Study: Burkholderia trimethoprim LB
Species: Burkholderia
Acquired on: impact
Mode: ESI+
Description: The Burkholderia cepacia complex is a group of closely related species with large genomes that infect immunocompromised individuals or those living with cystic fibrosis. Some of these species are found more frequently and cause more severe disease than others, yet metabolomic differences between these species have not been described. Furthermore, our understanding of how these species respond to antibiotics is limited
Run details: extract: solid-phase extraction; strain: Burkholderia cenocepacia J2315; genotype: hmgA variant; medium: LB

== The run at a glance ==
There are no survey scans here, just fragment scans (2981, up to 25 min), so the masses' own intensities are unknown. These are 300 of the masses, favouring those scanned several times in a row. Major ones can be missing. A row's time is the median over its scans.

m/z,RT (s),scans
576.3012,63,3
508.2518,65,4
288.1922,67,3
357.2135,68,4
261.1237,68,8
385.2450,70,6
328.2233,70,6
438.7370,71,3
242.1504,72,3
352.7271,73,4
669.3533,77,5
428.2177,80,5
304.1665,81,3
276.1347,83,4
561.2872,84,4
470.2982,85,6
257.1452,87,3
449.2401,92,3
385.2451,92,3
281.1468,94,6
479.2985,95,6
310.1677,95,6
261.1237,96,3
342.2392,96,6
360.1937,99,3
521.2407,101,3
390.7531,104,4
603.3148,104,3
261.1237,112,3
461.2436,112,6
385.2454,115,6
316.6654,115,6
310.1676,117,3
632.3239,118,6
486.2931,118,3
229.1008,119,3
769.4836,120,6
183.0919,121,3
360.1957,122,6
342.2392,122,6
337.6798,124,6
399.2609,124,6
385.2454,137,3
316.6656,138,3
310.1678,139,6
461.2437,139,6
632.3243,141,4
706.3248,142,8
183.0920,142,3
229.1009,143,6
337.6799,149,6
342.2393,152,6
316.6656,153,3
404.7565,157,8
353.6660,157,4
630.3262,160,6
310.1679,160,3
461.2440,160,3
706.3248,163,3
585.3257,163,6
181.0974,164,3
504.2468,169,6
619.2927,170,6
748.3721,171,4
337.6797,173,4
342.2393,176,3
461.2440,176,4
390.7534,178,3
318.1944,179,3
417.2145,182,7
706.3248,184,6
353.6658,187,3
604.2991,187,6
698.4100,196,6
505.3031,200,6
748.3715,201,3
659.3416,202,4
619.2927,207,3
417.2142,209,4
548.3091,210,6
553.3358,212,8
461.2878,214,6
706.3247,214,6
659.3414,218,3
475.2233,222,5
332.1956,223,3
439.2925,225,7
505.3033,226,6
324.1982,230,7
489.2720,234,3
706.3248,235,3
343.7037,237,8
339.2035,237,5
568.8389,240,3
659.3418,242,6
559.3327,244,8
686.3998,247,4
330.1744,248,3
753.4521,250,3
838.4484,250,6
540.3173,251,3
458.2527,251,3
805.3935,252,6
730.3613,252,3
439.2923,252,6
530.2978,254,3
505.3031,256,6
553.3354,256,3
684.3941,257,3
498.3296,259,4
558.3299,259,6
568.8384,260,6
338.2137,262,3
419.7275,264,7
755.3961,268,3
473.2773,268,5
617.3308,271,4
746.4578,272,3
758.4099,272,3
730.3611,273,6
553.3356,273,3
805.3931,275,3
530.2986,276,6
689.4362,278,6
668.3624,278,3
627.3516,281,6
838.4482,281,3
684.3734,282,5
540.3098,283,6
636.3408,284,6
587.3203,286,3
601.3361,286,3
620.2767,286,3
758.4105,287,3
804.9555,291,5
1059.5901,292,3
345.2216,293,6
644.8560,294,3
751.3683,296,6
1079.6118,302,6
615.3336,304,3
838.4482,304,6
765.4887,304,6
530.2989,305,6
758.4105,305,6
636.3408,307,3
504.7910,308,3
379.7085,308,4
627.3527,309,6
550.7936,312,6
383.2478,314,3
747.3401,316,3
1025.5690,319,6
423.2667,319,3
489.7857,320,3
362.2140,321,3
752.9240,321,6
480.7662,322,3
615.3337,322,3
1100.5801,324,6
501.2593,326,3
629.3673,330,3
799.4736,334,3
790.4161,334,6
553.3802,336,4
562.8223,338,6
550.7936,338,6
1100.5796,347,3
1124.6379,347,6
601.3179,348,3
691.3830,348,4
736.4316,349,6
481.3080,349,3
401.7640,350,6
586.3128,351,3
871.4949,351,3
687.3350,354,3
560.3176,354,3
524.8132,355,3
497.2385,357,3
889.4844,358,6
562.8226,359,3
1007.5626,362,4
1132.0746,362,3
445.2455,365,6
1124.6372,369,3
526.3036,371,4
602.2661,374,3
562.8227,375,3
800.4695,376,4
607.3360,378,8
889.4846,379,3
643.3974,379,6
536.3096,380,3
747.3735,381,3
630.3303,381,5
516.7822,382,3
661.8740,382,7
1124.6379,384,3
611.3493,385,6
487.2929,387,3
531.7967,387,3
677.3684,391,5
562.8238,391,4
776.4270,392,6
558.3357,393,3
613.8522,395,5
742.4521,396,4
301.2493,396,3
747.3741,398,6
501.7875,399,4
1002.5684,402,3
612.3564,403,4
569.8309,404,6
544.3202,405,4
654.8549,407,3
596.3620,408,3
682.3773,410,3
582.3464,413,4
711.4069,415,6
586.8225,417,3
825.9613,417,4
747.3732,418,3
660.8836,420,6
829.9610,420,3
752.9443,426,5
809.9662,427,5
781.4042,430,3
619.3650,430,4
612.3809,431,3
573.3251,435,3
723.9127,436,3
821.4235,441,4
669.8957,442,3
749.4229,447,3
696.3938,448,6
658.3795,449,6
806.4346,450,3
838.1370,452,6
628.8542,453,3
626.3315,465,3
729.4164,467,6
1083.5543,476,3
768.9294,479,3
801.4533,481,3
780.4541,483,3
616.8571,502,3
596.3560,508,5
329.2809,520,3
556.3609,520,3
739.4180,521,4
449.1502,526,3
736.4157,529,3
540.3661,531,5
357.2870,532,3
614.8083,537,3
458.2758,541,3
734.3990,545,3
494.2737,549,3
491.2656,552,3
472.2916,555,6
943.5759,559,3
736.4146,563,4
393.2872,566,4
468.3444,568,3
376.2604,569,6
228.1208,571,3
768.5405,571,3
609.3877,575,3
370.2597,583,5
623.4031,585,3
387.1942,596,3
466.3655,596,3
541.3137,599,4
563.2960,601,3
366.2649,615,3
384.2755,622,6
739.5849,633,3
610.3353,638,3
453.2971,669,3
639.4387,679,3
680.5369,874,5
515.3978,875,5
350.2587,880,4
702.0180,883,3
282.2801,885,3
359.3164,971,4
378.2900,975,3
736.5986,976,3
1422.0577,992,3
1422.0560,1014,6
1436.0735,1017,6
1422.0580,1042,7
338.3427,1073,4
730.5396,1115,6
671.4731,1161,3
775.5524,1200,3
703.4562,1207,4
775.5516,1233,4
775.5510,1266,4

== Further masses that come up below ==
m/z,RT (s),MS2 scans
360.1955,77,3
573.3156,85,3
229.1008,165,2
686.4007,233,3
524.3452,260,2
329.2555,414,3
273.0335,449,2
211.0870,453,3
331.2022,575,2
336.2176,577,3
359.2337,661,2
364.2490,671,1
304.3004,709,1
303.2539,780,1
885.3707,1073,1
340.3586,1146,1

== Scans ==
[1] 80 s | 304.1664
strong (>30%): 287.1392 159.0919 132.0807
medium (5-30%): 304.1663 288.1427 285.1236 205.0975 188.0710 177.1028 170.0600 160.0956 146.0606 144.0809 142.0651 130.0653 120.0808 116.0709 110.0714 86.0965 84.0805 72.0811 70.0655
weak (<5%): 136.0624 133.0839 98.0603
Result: Likely tryptophylvaline, CC(C)C(NC(=O)C(N)Cc1c[nH]c2ccccc12)C(=O)O or a close isomer (C16H21N3O3, [M+H]+). Likely class: Carboxylic acids and derivatives.
Peak assignments:
- 70.0655 C4H8N+
- 72.0811 C4H10N+
- 84.0805 C5H10N+
- 86.0965 C5H12N+
- 98.0603 C5H8NO+
- 110.0714 C5H8N3+ (C11H14O3 lost)
- 116.0709 C5H10NO2+ (C11H12N2O lost)
- 120.0808 C8H10N+ (C8H12N2O3 lost)
- 130.0653 C9H8N+ (C7H14N2O3 lost)
- 132.0807 C9H10N+ (C7H12N2O3 lost)
- 142.0651 C10H8N+ (C6H14N2O3 lost)
- 144.0809 C10H10N+ (C6H12N2O3 lost)
- 146.0606 C9H8NO+ (C7H14N2O2 lost)
- 159.0919 C10H11N2+ (C6H11NO3 lost)
- 170.0600 C11H8NO+ (C5H14N2O2 lost)
- 177.1028 C10H13N2O+ (C6H9NO2 lost)
- 188.0710 C11H10NO2+ (C5H12N2O lost)
- 205.0975 C11H13N2O2+ (C5H9NO lost)
- 287.1392 C16H19N2O3+ (NH3 lost)
- 304.1663 C16H22N3O3+ (precursor)

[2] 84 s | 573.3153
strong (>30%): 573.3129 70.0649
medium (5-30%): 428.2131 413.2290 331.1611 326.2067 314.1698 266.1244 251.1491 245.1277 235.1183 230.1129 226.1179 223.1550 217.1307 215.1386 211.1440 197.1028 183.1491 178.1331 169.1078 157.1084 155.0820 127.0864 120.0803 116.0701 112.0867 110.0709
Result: [M+H]+ of C27H40N8O6; a weak lead is NC(N)=NCCCC(N)C(=O)NCC(=O)N1CCCC1C(=O)NC(Cc1ccccc1)C(=O)N1CCCC1C(=O)O or something close to it. Likely class: Polypeptides.
Peak assignments:
- 70.0649 C4H8N+
- 110.0709 C5H8N3+
- 112.0867 C5H10N3+
- 116.0701 C5H10NO2+
- 120.0803 C8H10N+
- 127.0864 C6H11N2O+
- 155.0820 C7H11N2O2+
- 157.1084 C6H13N4O+
- 169.1078 C7H13N4O+
- 178.1331 C10H16N3+
- 183.1491 C10H19N2O+
- 211.1440 C11H19N2O2+
- 215.1386 C10H19N2O3+
- 223.1550 C11H19N4O+
- 226.1179 C10H16N3O3+
- 230.1129 C9H16N3O4+
- 245.1277 C14H17N2O2+
- 266.1244 C11H16N5O3+
- 326.2067 C16H28N3O4+
- 413.2290 C21H29N6O3+ (C6H12N2O3 lost)
- 428.2131 C16H28N8O6+•

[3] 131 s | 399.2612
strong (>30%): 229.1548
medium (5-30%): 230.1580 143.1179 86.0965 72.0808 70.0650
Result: [M+H]+ of C19H34N4O5; a weak lead is CCC(C)C(NC(=O)C1CCCN1C(=O)C(NC(=O)C(C)N)C(C)C)C(=O)O or something close to it.
Peak assignments:
- 70.0650 C4H8N+
- 72.0808 C4H10N+
- 86.0965 C5H12N+
- 143.1179 C7H15N2O+
- 229.1548 C11H21N2O3+ (C8H14N2O2 lost)
Ranked candidates for C19H34N4O5 [M+H]+:
- 31% CCC(C)C(NC(=O)C1CCCN1C(=O)C(NC(=O)C(C)N)C(C)C)C(=O)O
- 3% CC(C)CC(NC(=O)C1CCCN1C(=O)C(NC(=O)C(C)N)C(C)C)C(=O)O (in silico)
- 66% none of these

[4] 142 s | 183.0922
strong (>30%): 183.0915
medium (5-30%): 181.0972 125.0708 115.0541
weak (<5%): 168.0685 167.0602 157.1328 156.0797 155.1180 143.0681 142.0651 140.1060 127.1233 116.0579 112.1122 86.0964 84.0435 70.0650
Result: Harman, Cc1nccc2c1[nH]c1ccccc12; C12H10N2, [M+H]+. No standard was run.

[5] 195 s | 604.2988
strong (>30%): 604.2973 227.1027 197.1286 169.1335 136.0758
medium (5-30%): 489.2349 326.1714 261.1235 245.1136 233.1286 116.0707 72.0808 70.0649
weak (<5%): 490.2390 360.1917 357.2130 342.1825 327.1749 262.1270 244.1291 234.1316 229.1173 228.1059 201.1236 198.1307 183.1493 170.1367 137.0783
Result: Likely beta-casochemotide-1, CC(C)C(NC(=O)C1CCCN1C(=O)C(N)Cc1ccc(O)cc1)C(=O)NC(CCC(=O)O)C(=O)N1CCCC1C(=O)O or a close isomer (C29H41N5O9, [M+H]+). Likely class: Polypeptides.
Peak assignments:
- 70.0649 C4H8N+
- 72.0808 C4H10N+
- 116.0707 C5H10NO2+
- 136.0758 C8H10NO+
- 169.1335 C9H17N2O+
- 183.1493 C10H19N2O+
- 197.1286 C10H17N2O2+
- 201.1236 C9H17N2O3+
- 227.1027 C10H15N2O4+
- 229.1173 C10H17N2O4+
- 233.1286 C13H17N2O2+
- 244.1291 C10H18N3O4+
- 245.1136 C10H17N2O5+
- 261.1235 C14H17N2O3+
- 326.1714 C15H24N3O5+
- 342.1825 C21H26O4+•
- 360.1917 C19H26N3O4+
- 489.2349 C24H33N4O7+ (C5H9NO2 lost)
- 604.2973 C29H42N5O9+ (precursor)

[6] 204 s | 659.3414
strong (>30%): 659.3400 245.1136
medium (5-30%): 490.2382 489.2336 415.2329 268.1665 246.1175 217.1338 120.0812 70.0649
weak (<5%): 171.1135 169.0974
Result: Likely CC(NC(=O)C(N)C(C)C)C(=O)N1CCCC1C(=O)NC(Cc1ccccc1)C(=O)N1CCCC1C(=O)NC(CCC(=O)O)C(=O)O or a close isomer (C32H46N6O9, [M+H]+). Likely class: Carboxylic acids and derivatives.
Peak assignments:
- 70.0649 C4H8N+
- 120.0812 C8H10N+
- 169.0974 C8H13N2O2+
- 171.1135 C8H15N2O2+
- 217.1338 C13H17N2O+
- 489.2336 C24H33N4O7+ (C8H14N2O2 lost)
- 659.3400 C32H47N6O9+ (precursor)

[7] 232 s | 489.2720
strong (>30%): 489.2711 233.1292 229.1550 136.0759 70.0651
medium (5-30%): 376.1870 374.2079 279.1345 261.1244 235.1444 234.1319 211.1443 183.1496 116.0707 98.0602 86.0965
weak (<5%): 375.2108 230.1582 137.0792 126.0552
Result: [M+H]+ of C25H36N4O6; a weak lead is CC(C)CC(N)C(=O)N1CCCC1C(=O)NC(Cc1ccc(O)cc1)C(=O)N1CCCC1C(=O)O or something close to it. Likely class: Polypeptides.
Peak assignments:
- 70.0651 C4H8N+
- 86.0965 C5H12N+
- 98.0602 C5H8NO+
- 116.0707 C5H10NO2+
- 126.0552 C6H8NO2+
- 136.0759 C8H10NO+
- 183.1496 C10H19N2O+
- 211.1443 C11H19N2O2+
- 229.1550 C11H21N2O3+
- 233.1292 C13H17N2O2+
- 235.1444 C13H19N2O2+
- 279.1345 C14H19N2O4+
- 374.2079 C20H28N3O4+ (C5H9NO2 lost)
- 376.1870 C19H26N3O5+ (C6H11NO lost)
- 489.2711 C25H37N4O6+ (precursor)
Ranked candidates for C25H36N4O6 [M+H]+:
- 11% CC(C)CC(N)C(=O)N1CCCC1C(=O)NC(Cc1ccc(O)cc1)C(=O)N1CCCC1C(=O)O
- 89% none of these

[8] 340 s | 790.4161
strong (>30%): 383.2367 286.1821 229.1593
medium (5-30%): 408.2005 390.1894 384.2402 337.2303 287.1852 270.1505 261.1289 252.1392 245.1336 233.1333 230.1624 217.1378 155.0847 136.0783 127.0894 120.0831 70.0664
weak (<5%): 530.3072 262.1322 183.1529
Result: Likely CCC(C)C(NC(=O)C1CCCN1C(=O)CNC(=O)C1CCCN1C(=O)C(Cc1ccccc1)NC(=O)C1CCCN1C(=O)C(N)Cc1ccc(O)cc1)C(=O)O or a close isomer (C41H55N7O9, [M+H]+).
Peak assignments:
- 155.0847 C12H11+
- 229.1593 C16H21O+
- 233.1333 C18H17+
- 286.1821 C7H24N7O5+
- 383.2367 C28H31O+
- 408.2005 C21H30NO7+

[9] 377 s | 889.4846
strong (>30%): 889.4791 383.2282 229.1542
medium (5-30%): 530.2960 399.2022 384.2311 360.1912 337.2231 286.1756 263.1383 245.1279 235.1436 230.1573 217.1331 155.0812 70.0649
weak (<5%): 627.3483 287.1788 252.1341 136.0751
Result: [M+H]+ of C46H64N8O10; a weak lead is CCC(C)C(NC(=O)C1CCCN1C(=O)CNC(=O)C1CCCN1C(=O)C(Cc1ccccc1)NC(=O)C1CCCN1C(=O)C(Cc1ccc(O)cc1)NC(=O)C(N)C(C)C)C(=O)O or something close to it. Likely class: Carboxylic acids and derivatives.
Peak assignments:
- 70.0649 C4H8N+
- 136.0751 C8H10NO+
- 155.0812 C7H11N2O2+
- 217.1331 C13H17N2O+
- 229.1542 C11H21N2O3+
- 235.1436 C13H19N2O2+
- 245.1279 C14H17N2O2+
- 252.1341 C12H18N3O3+
- 263.1383 C14H19N2O3+
- 286.1756 C13H24N3O4+
- 337.2231 C17H29N4O3+
- 360.1912 C19H26N3O4+
- 889.4791 C46H65N8O10+ (precursor)
Ranked candidates for C46H64N8O10 [M+H]+:
- 38% CCC(C)C(NC(=O)C1CCCN1C(=O)CNC(=O)C1CCCN1C(=O)C(Cc1ccccc1)NC(=O)C1CCCN1C(=O)C(Cc1ccc(O)cc1)NC(=O)C(N)C(C)C)C(=O)O
- 62% none of these

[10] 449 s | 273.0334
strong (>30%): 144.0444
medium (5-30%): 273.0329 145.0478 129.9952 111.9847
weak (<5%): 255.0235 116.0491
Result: [M+H]+ of C13H8N2O3S, probably Indolokine A5, O=C(O)c1csc(C(=O)c2c[nH]c3ccccc23)n1. Likely class: Indoles and derivatives.
Peak assignments:
- 111.9847 C4H2NOS+ (C9H7NO2 lost)
- 116.0491 C8H6N+ (C5H3NO3S lost)
- 129.9952 C4H4NO2S+ (C9H5NO lost)
- 144.0444 C9H6NO+ (C4H3NO2S lost)
- 273.0329 C13H9N2O3S+ (precursor)
Ranked candidates for C13H8N2O3S [M+H]+:
- 74% Indolokine A5, O=C(O)c1csc(C(=O)c2c[nH]c3ccccc23)n1
- 3% 1H-indole-3-carbonyl 1,3-thiazole-4-carboxylate, O=C(OC(=O)c1c[nH]c2ccccc12)c1cscn1
- 23% none of these

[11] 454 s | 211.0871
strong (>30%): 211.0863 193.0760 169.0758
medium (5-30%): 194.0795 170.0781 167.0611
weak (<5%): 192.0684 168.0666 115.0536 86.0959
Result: C13H10N2O, seen as [M+H]+. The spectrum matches 1-acetyl beta carboline, CC(=O)c1nccc2c1[nH]c1ccccc12 (MSI level 2). No standard was run, so an isomer is possible. Class: Alkaloids and derivatives > Harmala alkaloids.
Peak assignments:
- 167.0611 C11H7N2+ (C2H4O lost)
- 169.0758 C11H9N2+ (C2H2O lost)
- 193.0760 C13H9N2+ (H2O lost)
- 211.0863 C13H11N2O+ (precursor)

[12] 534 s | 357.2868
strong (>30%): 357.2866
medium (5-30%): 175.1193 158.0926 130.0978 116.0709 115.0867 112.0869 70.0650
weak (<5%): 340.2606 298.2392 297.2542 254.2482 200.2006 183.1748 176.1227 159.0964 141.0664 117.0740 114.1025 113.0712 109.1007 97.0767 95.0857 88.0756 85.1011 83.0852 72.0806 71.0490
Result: Neutral formula C18H36N4O3 ([M+H]+); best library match Arg-C12:0, SMILES CCCCCCCCCCCC(=O)NC(CCCN=C(N)N)C(=O)O. Branching and double-bond position are not determined by this spectrum. Compound class: Organic acids and derivatives / Carboxylic acids and derivatives.
Peak assignments:
- 70.0650 C4H8N+
- 71.0490 C4H7O+
- 72.0806 C4H10N+
- 83.0852 C6H11+
- 85.1011 C6H13+
- 88.0756 C4H10NO+
- 95.0857 C7H11+
- 97.0767 C5H9N2+
- 109.1007 C8H13+
- 112.0869 C5H10N3+
- 113.0712 C5H9N2O+
- 114.1025 C5H12N3+
- 115.0867 C5H11N2O+
- 116.0709 C5H10NO2+
- 130.0978 C5H12N3O+
- 141.0664 C6H9N2O2+
- 158.0926 C6H12N3O2+ (C12H25NO lost)
- 175.1193 C6H15N4O2+ (C12H22O lost)
- 183.1748 C12H23O+ (C6H14N4O2 lost)
- 200.2006 C12H26NO+ (C6H11N3O2 lost)
- 254.2482 C16H32NO+ (C2H5N3O2 lost)
- 297.2542 C17H33N2O2+ (CH4N2O lost)
- 357.2866 C18H37N4O3+ (precursor)

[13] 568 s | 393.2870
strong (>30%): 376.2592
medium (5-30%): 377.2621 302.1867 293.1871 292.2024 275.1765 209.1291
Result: [M+NH4]+ of C21H33N3O3; a weak lead is CC(C)(C)C(=O)Nc1cc(NC(=O)C(C)(C)C)cc(NC(=O)C(C)(C)C)c1 or something close to it. Likely class: Benzene and substituted derivatives.
Peak assignments:
- 209.1291 C11H17N2O2+ (C10H20N2O lost)
- 292.2024 C16H26N3O2+ (C5H11NO lost)
- 302.1867 C19H26O3+•
- 376.2592 C21H34N3O3+ (NH3 lost)
Ranked candidates for C21H33N3O3 [M+NH4]+:
- 43% CC(C)(C)C(=O)Nc1cc(NC(=O)C(C)(C)C)cc(NC(=O)C(C)(C)C)c1
- 5% N-[3,5-bis(2-methylbutanoylamino)phenyl]-2-methylbutanamide, CCC(C)C(=O)Nc1cc(NC(=O)C(C)CC)cc(NC(=O)C(C)CC)c1
- 52% none of these

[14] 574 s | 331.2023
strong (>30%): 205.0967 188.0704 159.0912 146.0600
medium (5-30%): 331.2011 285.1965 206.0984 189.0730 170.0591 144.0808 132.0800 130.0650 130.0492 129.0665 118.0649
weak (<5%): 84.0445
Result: C19H26N2O3, seen as [M+H]+. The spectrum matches Trp-C8:0, CCCCCCCC(=O)NC(Cc1c[nH]c2ccccc12)C(=O)O (MSI level 2). Isomers are not excluded.
Peak assignments:
- 118.0649 C8H8N+
- 130.0650 C9H8N+ indolylmethyl (quinolinium)
- 132.0800 C9H10N+ (C10H17NO3 lost)
- 144.0808 C10H10N+ (C9H17NO3 lost)
- 146.0600 C9H8NO+ (C10H19NO2 lost)
- 159.0912 C10H11N2+ tryptophan immonium
- 170.0591 C11H8NO+ (C8H19NO2 lost)
- 188.0704 C11H10NO2+ (C8H17NO lost)
- 205.0967 C11H13N2O2+ (C8H14O lost)
- 285.1965 C18H25N2O+ (CH2O2 lost)
- 331.2011 C19H27N2O3+ (precursor)

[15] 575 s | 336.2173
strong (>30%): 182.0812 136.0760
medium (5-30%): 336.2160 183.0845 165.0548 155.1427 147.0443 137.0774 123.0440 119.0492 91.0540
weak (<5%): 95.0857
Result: [M+H]+, C19H29NO4, C(C)CCCCCCCC(=O)NC(Cc1ccc(O)cc1)C(=O)O, C10:0 N-Acyl Tyrosine [level 2]. Class: Organic acids and derivatives / Carboxylic acids and derivatives.
Peak assignments:
- 91.0540 C7H7+ benzyl/tropylium
- 95.0857 C7H11+
- 119.0492 C8H7O+
- 123.0440 C7H7O2+
- 136.0760 C8H10NO+ tyrosine immonium
- 147.0443 C9H7O2+ (C10H23NO2 lost)
- 155.1427 C10H19O+ (C9H11NO3 lost)
- 165.0548 C9H9O3+ (C10H21NO lost)
- 182.0812 C9H12NO3+ (C10H18O lost)
- 336.2160 C19H30NO4+ (precursor)

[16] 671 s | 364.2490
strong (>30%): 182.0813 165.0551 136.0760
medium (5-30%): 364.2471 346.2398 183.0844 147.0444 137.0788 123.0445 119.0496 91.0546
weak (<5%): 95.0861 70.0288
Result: N-Dodecanoyl-L-Tyrosine, C21H33NO4, [M+H]+, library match (level 2). SMILES CCCCCCCCCCCC(=O)NC(Cc1ccc(O)cc1)C(=O)O Branching and double-bond position are not determined by this spectrum. Class: Organic acids and derivatives / Carboxylic acids and derivatives.
Peak assignments:
- 91.0546 C7H7+
- 95.0861 C7H11+
- 119.0496 C8H7O+
- 123.0445 C7H7O2+
- 136.0760 C8H10NO+
- 147.0444 C9H7O2+
- 165.0551 C9H9O3+ (C12H25NO lost)
- 182.0813 C9H12NO3+ (C12H22O lost)
- 364.2471 C21H34NO4+ (precursor)

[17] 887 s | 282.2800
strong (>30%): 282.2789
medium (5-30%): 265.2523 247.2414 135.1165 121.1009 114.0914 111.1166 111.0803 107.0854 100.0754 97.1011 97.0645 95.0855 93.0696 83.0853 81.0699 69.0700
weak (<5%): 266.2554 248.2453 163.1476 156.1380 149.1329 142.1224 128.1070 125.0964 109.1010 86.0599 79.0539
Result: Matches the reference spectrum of FA 18:1 amide: C18H35NO, ion [M+H]+. The chain is known only by its carbons and double bonds. Compound class: fatty acid amide.
Peak assignments:
- 81.0699 C6H9+
- 83.0853 C6H11+ (C12H25NO lost)
- 86.0599 C4H8NO+ (C14H28 lost)
- 93.0696 C7H9+
- 95.0855 C7H11+ (C11H25NO lost)
- 97.0645 C6H9O+ (C12H27N lost)
- 97.1011 C7H13+ (C11H23NO lost)
- 100.0754 C5H10NO+ (C13H26 lost)
- 107.0854 C8H11+
- 109.1010 C8H13+ (C10H23NO lost)
- 111.0803 C7H11O+ (C11H25N lost)
- 111.1166 C8H15+ (C10H21NO lost)
- 114.0914 C6H12NO+ (C12H24 lost)
- 121.1009 C9H13+
- 125.0964 C8H13O+ (C10H23N lost)
- 128.1070 C7H14NO+ (C11H22 lost)
- 135.1165 C10H15+
- 142.1224 C8H16NO+ (C10H20 lost)
- 149.1329 C11H17+
- 156.1380 C9H18NO+ (C9H18 lost)
- 247.2414 C18H31+ (H2O + NH3 lost)
- 265.2523 C18H33O+ (NH3 lost)
- 282.2789 C18H36NO+ (precursor)

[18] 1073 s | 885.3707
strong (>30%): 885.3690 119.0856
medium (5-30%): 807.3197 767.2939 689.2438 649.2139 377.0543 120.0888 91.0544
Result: [M+H]+ of C53H58O8P2; best candidate, uncertain: CC(C)(c1ccccc1)c1ccc(OP2(=O)OCC3(CO2)COP(=O)(Oc2ccc(C(C)(C)c4ccccc4)cc2C(C)(C)c2ccccc2)OC3)c(C(C)(C)c2ccccc2)c1. This scan alone may not settle the call.
Peak assignments:
- 91.0544 C7H7+
- 119.0856 C9H11+
- 377.0543 C14H19O8P2+
- 649.2139 C42H34O5P+
- 767.2939 C51H44O5P+
- 807.3197 C47H53O8P2+ (C6H6 lost)
- 885.3690 C53H59O8P2+ (precursor)
Ranked candidates for C53H58O8P2 [M+H]+:
- 52% CC(C)(c1ccccc1)c1ccc(OP2(=O)OCC3(CO2)COP(=O)(Oc2ccc(C(C)(C)c4ccccc4)cc2C(C)(C)c2ccccc2)OC3)c(C(C)(C)c2ccccc2)c1
- 48% none of these

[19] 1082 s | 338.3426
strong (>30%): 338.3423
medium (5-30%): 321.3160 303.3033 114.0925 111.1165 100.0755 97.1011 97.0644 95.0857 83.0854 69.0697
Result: Level 3: C22H43NO | [M+H]+ | FA 22:1 amide or isomer. (fatty acid amide).
Peak assignments:
- 69.0697 C5H9+
- 83.0854 C6H11+
- 95.0857 C7H11+
- 97.1011 C7H13+
- 100.0755 C5H10NO+
- 111.1165 C8H15+
- 303.3033 C22H39+ (H2O + NH3 lost)
- 321.3160 C22H41O+ (NH3 lost)
- 338.3423 C22H44NO+ (precursor)

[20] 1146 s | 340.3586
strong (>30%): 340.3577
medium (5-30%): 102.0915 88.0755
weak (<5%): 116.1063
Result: [M+H]+ of C22H45NO; a weak lead is Docosanamide, CCCCCCCCCCCCCCCCCCCCCC(N)=O or something close to it. Likely class: Fatty Acyls.
Peak assignments:
- 88.0755 C4H10NO+
- 102.0915 C5H12NO+
- 116.1063 C6H14NO+
- 340.3577 C22H46NO+ (precursor)

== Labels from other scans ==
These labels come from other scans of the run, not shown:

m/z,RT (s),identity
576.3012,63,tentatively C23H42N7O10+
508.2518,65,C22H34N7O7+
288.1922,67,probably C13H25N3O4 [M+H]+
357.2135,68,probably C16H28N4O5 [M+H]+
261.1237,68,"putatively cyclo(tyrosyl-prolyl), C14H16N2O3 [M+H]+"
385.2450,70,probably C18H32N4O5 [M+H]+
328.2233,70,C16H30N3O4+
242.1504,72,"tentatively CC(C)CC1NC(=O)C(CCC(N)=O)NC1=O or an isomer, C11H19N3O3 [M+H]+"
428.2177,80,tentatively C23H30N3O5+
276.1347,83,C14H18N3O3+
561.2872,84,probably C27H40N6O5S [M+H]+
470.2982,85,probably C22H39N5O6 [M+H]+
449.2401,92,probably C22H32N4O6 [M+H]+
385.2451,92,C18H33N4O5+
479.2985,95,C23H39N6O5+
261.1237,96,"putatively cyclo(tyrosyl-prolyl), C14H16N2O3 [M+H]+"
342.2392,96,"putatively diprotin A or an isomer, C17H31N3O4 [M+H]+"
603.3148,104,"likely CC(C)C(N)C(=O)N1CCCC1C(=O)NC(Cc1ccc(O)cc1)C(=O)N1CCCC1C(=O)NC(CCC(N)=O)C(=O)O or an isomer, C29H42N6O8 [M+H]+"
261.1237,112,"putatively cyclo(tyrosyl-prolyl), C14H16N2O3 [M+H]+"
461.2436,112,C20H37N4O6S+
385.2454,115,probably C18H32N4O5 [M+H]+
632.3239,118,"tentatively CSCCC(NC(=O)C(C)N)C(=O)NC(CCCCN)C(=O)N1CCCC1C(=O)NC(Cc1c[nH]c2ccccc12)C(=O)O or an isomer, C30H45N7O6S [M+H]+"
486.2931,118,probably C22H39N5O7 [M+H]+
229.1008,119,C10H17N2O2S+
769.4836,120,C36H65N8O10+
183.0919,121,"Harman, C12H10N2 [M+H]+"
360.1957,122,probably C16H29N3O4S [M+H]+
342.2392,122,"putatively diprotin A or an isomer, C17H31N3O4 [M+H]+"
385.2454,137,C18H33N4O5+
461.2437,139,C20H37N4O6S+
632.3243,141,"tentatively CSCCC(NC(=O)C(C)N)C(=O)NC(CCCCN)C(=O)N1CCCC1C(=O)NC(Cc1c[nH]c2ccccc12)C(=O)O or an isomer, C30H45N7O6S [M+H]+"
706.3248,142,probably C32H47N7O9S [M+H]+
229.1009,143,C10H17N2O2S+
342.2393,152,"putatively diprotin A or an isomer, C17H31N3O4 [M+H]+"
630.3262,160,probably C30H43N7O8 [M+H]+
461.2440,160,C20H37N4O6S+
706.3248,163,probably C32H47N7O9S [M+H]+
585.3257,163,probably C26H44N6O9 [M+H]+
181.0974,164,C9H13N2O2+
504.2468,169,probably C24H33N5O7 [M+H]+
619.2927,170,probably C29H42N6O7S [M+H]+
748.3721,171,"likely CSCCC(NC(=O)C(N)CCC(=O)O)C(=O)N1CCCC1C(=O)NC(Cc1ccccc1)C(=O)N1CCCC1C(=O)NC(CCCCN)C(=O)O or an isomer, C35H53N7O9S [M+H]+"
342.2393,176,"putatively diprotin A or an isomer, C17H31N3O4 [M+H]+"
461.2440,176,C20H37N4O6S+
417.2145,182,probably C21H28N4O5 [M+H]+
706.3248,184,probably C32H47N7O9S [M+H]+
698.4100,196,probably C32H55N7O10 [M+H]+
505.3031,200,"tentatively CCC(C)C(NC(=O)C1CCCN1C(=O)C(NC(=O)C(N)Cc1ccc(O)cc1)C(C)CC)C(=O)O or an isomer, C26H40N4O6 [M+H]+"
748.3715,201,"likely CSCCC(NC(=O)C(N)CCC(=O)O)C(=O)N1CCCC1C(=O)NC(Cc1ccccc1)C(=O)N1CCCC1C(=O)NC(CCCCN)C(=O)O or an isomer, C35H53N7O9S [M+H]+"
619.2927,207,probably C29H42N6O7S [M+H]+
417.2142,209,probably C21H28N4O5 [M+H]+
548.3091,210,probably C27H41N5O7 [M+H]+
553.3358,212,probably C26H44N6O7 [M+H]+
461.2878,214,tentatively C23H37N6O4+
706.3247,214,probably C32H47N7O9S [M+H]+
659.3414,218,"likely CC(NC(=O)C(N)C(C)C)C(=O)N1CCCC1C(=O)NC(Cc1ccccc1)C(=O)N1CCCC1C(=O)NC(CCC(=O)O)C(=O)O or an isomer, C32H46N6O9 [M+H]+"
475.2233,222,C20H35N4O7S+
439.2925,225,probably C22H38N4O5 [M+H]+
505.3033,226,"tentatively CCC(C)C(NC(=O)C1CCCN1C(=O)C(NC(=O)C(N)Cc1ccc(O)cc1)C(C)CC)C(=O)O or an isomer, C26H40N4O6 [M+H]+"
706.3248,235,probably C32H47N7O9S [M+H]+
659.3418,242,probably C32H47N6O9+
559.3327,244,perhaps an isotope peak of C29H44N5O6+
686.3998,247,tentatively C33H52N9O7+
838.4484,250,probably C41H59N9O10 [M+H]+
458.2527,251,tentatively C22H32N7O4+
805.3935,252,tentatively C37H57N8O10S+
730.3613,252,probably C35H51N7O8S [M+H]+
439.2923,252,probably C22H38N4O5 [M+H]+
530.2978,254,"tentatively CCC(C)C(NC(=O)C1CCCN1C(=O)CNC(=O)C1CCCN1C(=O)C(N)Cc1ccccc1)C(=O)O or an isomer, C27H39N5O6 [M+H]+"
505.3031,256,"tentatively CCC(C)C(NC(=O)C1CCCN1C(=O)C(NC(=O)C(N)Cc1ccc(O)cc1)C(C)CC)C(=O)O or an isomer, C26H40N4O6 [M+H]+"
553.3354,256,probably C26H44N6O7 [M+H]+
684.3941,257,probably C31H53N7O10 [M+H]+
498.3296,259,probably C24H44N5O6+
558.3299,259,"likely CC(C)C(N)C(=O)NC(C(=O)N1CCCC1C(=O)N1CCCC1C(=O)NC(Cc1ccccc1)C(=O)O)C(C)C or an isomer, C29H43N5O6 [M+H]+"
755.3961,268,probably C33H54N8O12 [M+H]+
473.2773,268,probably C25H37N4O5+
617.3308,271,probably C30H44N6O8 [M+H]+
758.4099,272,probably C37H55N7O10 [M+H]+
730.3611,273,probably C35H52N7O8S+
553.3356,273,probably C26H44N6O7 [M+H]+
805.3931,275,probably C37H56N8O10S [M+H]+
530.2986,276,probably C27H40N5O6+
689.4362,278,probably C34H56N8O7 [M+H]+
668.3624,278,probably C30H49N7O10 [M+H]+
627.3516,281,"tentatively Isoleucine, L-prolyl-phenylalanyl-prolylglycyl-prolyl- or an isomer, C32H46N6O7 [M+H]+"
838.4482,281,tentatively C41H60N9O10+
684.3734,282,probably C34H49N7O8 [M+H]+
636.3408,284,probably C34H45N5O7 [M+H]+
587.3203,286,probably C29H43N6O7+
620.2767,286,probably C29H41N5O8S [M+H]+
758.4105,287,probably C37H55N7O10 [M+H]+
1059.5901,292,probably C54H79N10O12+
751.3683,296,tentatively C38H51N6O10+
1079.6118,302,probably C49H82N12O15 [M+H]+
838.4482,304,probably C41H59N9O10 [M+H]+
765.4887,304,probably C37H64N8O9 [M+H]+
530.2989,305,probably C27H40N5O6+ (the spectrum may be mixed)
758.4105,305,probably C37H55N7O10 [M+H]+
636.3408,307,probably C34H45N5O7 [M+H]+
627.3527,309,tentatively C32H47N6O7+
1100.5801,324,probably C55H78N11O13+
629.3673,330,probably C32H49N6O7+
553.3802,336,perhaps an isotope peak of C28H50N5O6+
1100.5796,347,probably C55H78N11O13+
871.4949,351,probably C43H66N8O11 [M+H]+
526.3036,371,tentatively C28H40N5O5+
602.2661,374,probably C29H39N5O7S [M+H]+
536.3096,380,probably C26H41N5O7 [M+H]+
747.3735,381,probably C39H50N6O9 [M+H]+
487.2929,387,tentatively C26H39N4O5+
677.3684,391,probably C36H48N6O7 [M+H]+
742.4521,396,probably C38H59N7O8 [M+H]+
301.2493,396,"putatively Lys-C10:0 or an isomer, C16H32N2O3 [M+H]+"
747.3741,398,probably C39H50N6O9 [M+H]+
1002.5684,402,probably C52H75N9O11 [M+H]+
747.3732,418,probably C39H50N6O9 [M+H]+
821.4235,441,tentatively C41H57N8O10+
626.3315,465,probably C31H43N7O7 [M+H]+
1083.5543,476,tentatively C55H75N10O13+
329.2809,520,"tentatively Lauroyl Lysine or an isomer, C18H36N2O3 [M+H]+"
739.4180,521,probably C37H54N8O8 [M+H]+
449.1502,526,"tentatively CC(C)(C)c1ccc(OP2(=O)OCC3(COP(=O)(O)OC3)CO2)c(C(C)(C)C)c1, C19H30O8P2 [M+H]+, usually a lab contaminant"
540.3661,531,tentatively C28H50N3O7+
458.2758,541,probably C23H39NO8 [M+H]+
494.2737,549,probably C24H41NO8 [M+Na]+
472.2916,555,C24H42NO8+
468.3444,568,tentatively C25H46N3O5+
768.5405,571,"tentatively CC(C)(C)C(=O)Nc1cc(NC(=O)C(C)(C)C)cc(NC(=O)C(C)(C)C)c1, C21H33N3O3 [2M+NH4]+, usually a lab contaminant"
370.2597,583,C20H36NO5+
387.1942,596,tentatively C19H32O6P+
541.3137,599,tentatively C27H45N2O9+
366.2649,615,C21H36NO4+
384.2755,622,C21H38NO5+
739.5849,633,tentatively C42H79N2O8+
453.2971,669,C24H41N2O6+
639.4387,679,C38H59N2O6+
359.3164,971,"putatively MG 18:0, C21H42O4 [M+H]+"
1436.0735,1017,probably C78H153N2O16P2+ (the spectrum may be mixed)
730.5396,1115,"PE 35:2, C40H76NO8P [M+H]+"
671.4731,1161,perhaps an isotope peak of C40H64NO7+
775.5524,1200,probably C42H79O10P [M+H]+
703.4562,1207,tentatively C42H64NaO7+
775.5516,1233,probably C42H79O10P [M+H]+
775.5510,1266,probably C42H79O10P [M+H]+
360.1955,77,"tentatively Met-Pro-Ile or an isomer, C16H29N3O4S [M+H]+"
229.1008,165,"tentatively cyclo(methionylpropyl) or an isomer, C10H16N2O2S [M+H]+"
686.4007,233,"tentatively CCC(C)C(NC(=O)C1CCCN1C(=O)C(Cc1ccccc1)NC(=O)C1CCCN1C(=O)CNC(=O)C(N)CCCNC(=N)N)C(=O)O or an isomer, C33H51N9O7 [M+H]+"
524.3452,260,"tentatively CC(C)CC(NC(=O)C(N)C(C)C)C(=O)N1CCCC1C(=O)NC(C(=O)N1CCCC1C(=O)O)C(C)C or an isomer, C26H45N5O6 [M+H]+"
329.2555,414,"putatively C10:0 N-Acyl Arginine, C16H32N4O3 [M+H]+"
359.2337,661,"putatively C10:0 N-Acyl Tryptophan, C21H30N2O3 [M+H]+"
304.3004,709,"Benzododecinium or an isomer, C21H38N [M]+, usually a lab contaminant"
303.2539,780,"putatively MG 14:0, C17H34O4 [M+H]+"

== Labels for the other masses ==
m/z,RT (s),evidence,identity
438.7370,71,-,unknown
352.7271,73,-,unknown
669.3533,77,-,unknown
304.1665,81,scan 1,"likely tryptophylvaline or an isomer, C16H21N3O3 [M+H]+"
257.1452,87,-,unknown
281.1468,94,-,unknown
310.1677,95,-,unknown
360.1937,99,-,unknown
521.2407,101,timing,probably [2M+H]+ of the molecule that gives 261.1237 (putatively cyclo(tyrosyl-prolyl))
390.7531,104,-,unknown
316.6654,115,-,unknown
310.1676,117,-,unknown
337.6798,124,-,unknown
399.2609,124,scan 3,"tentatively CCC(C)C(NC(=O)C1CCCN1C(=O)C(NC(=O)C(C)N)C(C)C)C(=O)O or an isomer, C19H34N4O5 [M+H]+"
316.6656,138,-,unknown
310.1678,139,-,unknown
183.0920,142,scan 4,"likely Harman, C12H10N2 [M+H]+"
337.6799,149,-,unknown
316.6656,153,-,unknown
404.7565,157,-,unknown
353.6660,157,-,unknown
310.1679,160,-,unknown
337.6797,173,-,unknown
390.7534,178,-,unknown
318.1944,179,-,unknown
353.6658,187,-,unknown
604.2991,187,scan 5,"likely beta-casochemotide-1 or an isomer, C29H41N5O9 [M+H]+"
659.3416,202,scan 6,"likely CC(NC(=O)C(N)C(C)C)C(=O)N1CCCC1C(=O)NC(Cc1ccccc1)C(=O)N1CCCC1C(=O)NC(CCC(=O)O)C(=O)O or an isomer, C32H46N6O9 [M+H]+"
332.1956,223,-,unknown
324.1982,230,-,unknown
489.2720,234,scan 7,"tentatively CC(C)CC(N)C(=O)N1CCCC1C(=O)NC(Cc1ccc(O)cc1)C(=O)N1CCCC1C(=O)O or an isomer, C25H36N4O6 [M+H]+"
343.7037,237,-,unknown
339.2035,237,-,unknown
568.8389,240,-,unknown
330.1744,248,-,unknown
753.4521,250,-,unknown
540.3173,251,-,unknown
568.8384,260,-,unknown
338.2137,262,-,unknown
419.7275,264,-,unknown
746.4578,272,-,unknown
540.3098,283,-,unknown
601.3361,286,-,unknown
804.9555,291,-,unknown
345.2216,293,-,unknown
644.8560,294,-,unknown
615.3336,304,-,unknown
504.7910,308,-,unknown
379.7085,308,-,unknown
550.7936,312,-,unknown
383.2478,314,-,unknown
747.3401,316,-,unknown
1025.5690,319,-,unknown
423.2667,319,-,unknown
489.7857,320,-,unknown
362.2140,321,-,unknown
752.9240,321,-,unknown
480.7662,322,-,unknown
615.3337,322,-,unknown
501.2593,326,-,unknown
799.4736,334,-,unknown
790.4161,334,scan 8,"likely CCC(C)C(NC(=O)C1CCCN1C(=O)CNC(=O)C1CCCN1C(=O)C(Cc1ccccc1)NC(=O)C1CCCN1C(=O)C(N)Cc1ccc(O)cc1)C(=O)O or an isomer, C41H55N7O9 [M+H]+"
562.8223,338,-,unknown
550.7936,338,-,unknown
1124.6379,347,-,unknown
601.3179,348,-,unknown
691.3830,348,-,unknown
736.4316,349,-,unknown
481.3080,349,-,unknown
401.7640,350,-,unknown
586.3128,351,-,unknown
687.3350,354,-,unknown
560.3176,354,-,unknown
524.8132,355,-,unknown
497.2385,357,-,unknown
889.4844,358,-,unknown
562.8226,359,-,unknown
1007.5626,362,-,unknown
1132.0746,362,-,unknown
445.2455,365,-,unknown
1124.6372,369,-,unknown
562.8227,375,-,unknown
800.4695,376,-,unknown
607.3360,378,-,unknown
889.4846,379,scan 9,"tentatively CCC(C)C(NC(=O)C1CCCN1C(=O)CNC(=O)C1CCCN1C(=O)C(Cc1ccccc1)NC(=O)C1CCCN1C(=O)C(Cc1ccc(O)cc1)NC(=O)C(N)C(C)C)C(=O)O or an isomer, C46H64N8O10 [M+H]+"
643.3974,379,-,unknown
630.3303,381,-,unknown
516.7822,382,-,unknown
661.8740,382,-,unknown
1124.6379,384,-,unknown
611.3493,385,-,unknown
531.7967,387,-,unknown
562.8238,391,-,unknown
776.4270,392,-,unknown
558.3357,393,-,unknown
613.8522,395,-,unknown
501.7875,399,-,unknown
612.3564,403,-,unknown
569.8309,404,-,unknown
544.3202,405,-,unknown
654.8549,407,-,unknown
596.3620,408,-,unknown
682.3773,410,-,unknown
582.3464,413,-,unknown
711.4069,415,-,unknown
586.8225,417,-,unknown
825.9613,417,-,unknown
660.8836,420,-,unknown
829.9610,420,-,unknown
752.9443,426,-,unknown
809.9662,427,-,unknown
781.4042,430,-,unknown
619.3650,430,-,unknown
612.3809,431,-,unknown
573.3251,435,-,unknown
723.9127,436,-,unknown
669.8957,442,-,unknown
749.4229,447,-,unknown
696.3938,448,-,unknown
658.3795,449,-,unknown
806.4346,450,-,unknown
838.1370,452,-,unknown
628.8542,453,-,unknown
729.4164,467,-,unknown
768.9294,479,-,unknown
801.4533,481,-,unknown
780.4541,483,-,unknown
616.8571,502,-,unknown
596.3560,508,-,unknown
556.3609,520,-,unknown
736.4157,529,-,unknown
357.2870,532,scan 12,"putatively Arg-C12:0 or an isomer, C18H36N4O3 [M+H]+"
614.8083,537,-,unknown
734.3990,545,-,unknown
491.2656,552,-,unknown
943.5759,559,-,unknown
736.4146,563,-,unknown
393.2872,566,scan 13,"tentatively CC(C)(C)C(=O)Nc1cc(NC(=O)C(C)(C)C)cc(NC(=O)C(C)(C)C)c1 or an isomer, C21H33N3O3 [M+NH4]+, usually a lab contaminant"
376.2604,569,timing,"probably [M+H]+ of the molecule that gives 393.2872 (C21H33N3O3), usually a lab contaminant"
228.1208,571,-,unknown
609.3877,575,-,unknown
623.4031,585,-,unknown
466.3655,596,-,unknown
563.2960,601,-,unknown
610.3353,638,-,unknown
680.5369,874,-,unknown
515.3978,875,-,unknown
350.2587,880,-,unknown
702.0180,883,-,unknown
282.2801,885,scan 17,"putatively FA 18:1 amide, C18H35NO [M+H]+, usually a lab contaminant"
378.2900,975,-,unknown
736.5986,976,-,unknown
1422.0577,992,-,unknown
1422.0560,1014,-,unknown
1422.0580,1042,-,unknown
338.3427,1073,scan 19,"tentatively FA 22:1 amide or an isomer, C22H43NO [M+H]+, usually a lab contaminant"
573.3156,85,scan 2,"tentatively NC(N)=NCCCC(N)C(=O)NCC(=O)N1CCCC1C(=O)NC(Cc1ccccc1)C(=O)N1CCCC1C(=O)O or an isomer, C27H40N8O6 [M+H]+"
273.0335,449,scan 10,"likely Indolokine A5, C13H8N2O3S [M+H]+"
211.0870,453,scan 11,"putatively 1-acetyl beta carboline, C13H10N2O [M+H]+"
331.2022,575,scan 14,"putatively Trp-C8:0, C19H26N2O3 [M+H]+"
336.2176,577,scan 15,"putatively C10:0 N-Acyl Tyrosine, C19H29NO4 [M+H]+"
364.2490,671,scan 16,"putatively N-Dodecanoyl-L-Tyrosine or an isomer, C21H33NO4 [M+H]+"
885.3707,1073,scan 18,"tentatively CC(C)(c1ccccc1)c1ccc(OP2(=O)OCC3(CO2)COP(=O)(Oc2ccc(C(C)(C)c4ccccc4)cc2C(C)(C)c2ccccc2)OC3)c(C(C)(C)c2ccccc2)c1, C53H58O8P2 [M+H]+, usually a lab contaminant"
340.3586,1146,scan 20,"tentatively Docosanamide or an isomer, C22H45NO [M+H]+, usually a lab contaminant"

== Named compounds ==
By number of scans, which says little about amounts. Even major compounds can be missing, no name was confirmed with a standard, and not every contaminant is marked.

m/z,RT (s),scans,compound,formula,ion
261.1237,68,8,putatively cyclo(tyrosyl-prolyl),C14H16N2O3,[M+H]+
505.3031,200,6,tentatively CCC(C)C(NC(=O)C1CCCN1C(=O)C(NC(=O)C(N)Cc1ccc(O)cc1)C(C)CC)C(=O)O or an isomer,C26H40N4O6,[M+H]+
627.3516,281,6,"tentatively Isoleucine, L-prolyl-phenylalanyl-prolylglycyl-prolyl- or an isomer",C32H46N6O7,[M+H]+
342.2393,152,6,putatively diprotin A or an isomer,C17H31N3O4,[M+H]+
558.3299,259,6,likely CC(C)C(N)C(=O)NC(C(=O)N1CCCC1C(=O)N1CCCC1C(=O)NC(Cc1ccccc1)C(=O)O)C(C)C or an isomer,C29H43N5O6,[M+H]+
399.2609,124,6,tentatively CCC(C)C(NC(=O)C1CCCN1C(=O)C(NC(=O)C(C)N)C(C)C)C(=O)O or an isomer,C19H34N4O5,[M+H]+
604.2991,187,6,likely beta-casochemotide-1 or an isomer,C29H41N5O9,[M+H]+
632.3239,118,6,tentatively CSCCC(NC(=O)C(C)N)C(=O)NC(CCCCN)C(=O)N1CCCC1C(=O)NC(Cc1c[nH]c2ccccc12)C(=O)O or an isomer,C30H45N7O6S,[M+H]+
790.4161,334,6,likely CCC(C)C(NC(=O)C1CCCN1C(=O)CNC(=O)C1CCCN1C(=O)C(Cc1ccccc1)NC(=O)C1CCCN1C(=O)C(N)Cc1ccc(O)cc1)C(=O)O or an isomer,C41H55N7O9,[M+H]+
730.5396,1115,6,PE 35:2,C40H76NO8P,[M+H]+
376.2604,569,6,"tentatively CC(C)(C)C(=O)Nc1cc(NC(=O)C(C)(C)C)cc(NC(=O)C(C)(C)C)c1 or an isomer, usually a lab contaminant",C21H33N3O3,probably [M+H]+
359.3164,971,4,putatively MG 18:0,C21H42O4,[M+H]+
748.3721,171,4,likely CSCCC(NC(=O)C(N)CCC(=O)O)C(=O)N1CCCC1C(=O)NC(Cc1ccccc1)C(=O)N1CCCC1C(=O)NC(CCCCN)C(=O)O or an isomer,C35H53N7O9S,[M+H]+
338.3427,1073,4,"tentatively FA 22:1 amide or an isomer, usually a lab contaminant",C22H43NO,[M+H]+
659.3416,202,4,likely CC(NC(=O)C(N)C(C)C)C(=O)N1CCCC1C(=O)NC(Cc1ccccc1)C(=O)N1CCCC1C(=O)NC(CCC(=O)O)C(=O)O or an isomer,C32H46N6O9,[M+H]+
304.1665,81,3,likely tryptophylvaline or an isomer,C16H21N3O3,[M+H]+
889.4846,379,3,tentatively CCC(C)C(NC(=O)C1CCCN1C(=O)CNC(=O)C1CCCN1C(=O)C(Cc1ccccc1)NC(=O)C1CCCN1C(=O)C(Cc1ccc(O)cc1)NC(=O)C(N)C(C)C)C(=O)O or an isomer,C46H64N8O10,[M+H]+
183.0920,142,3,likely Harman,C12H10N2,[M+H]+
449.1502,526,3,"tentatively CC(C)(C)c1ccc(OP2(=O)OCC3(COP(=O)(O)OC3)CO2)c(C(C)(C)C)c1, usually a lab contaminant",C19H30O8P2,[M+H]+
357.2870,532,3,putatively Arg-C12:0 or an isomer,C18H36N4O3,[M+H]+
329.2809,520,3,tentatively Lauroyl Lysine or an isomer,C18H36N2O3,[M+H]+
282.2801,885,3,"putatively FA 18:1 amide, usually a lab contaminant",C18H35NO,[M+H]+
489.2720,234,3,tentatively CC(C)CC(N)C(=O)N1CCCC1C(=O)NC(Cc1ccc(O)cc1)C(=O)N1CCCC1C(=O)O or an isomer,C25H36N4O6,[M+H]+
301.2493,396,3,putatively Lys-C10:0 or an isomer,C16H32N2O3,[M+H]+
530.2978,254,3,tentatively CCC(C)C(NC(=O)C1CCCN1C(=O)CNC(=O)C1CCCN1C(=O)C(N)Cc1ccccc1)C(=O)O or an isomer,C27H39N5O6,[M+H]+
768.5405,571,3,"tentatively CC(C)(C)C(=O)Nc1cc(NC(=O)C(C)(C)C)cc(NC(=O)C(C)(C)C)c1, usually a lab contaminant",C21H33N3O3,[2M+NH4]+
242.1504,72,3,tentatively CC(C)CC1NC(=O)C(CCC(N)=O)NC1=O or an isomer,C11H19N3O3,[M+H]+
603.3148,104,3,likely CC(C)C(N)C(=O)N1CCCC1C(=O)NC(Cc1ccc(O)cc1)C(=O)N1CCCC1C(=O)NC(CCC(N)=O)C(=O)O or an isomer,C29H42N6O8,[M+H]+
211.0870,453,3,putatively 1-acetyl beta carboline,C13H10N2O,[M+H]+
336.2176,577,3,putatively C10:0 N-Acyl Tyrosine,C19H29NO4,[M+H]+
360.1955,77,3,tentatively Met-Pro-Ile or an isomer,C16H29N3O4S,[M+H]+
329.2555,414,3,putatively C10:0 N-Acyl Arginine,C16H32N4O3,[M+H]+
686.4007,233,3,tentatively CCC(C)C(NC(=O)C1CCCN1C(=O)C(Cc1ccccc1)NC(=O)C1CCCN1C(=O)CNC(=O)C(N)CCCNC(=N)N)C(=O)O or an isomer,C33H51N9O7,[M+H]+
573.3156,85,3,tentatively NC(N)=NCCCC(N)C(=O)NCC(=O)N1CCCC1C(=O)NC(Cc1ccccc1)C(=O)N1CCCC1C(=O)O or an isomer,C27H40N8O6,[M+H]+
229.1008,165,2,tentatively cyclo(methionylpropyl) or an isomer,C10H16N2O2S,[M+H]+
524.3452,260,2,tentatively CC(C)CC(NC(=O)C(N)C(C)C)C(=O)N1CCCC1C(=O)NC(C(=O)N1CCCC1C(=O)O)C(C)C or an isomer,C26H45N5O6,[M+H]+
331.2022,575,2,putatively Trp-C8:0,C19H26N2O3,[M+H]+
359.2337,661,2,putatively C10:0 N-Acyl Tryptophan,C21H30N2O3,[M+H]+
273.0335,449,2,likely Indolokine A5,C13H8N2O3S,[M+H]+
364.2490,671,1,putatively N-Dodecanoyl-L-Tyrosine or an isomer,C21H33NO4,[M+H]+
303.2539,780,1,putatively MG 14:0,C17H34O4,[M+H]+
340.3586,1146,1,"tentatively Docosanamide or an isomer, usually a lab contaminant",C22H45NO,[M+H]+
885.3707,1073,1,"tentatively CC(C)(c1ccccc1)c1ccc(OP2(=O)OCC3(CO2)COP(=O)(Oc2ccc(C(C)(C)c4ccccc4)cc2C(C)(C)c2ccccc2)OC3)c(C(C)(C)c2ccccc2)c1, usually a lab contaminant",C53H58O8P2,[M+H]+
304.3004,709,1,"Benzododecinium or an isomer, usually a lab contaminant",C21H38N,[M]+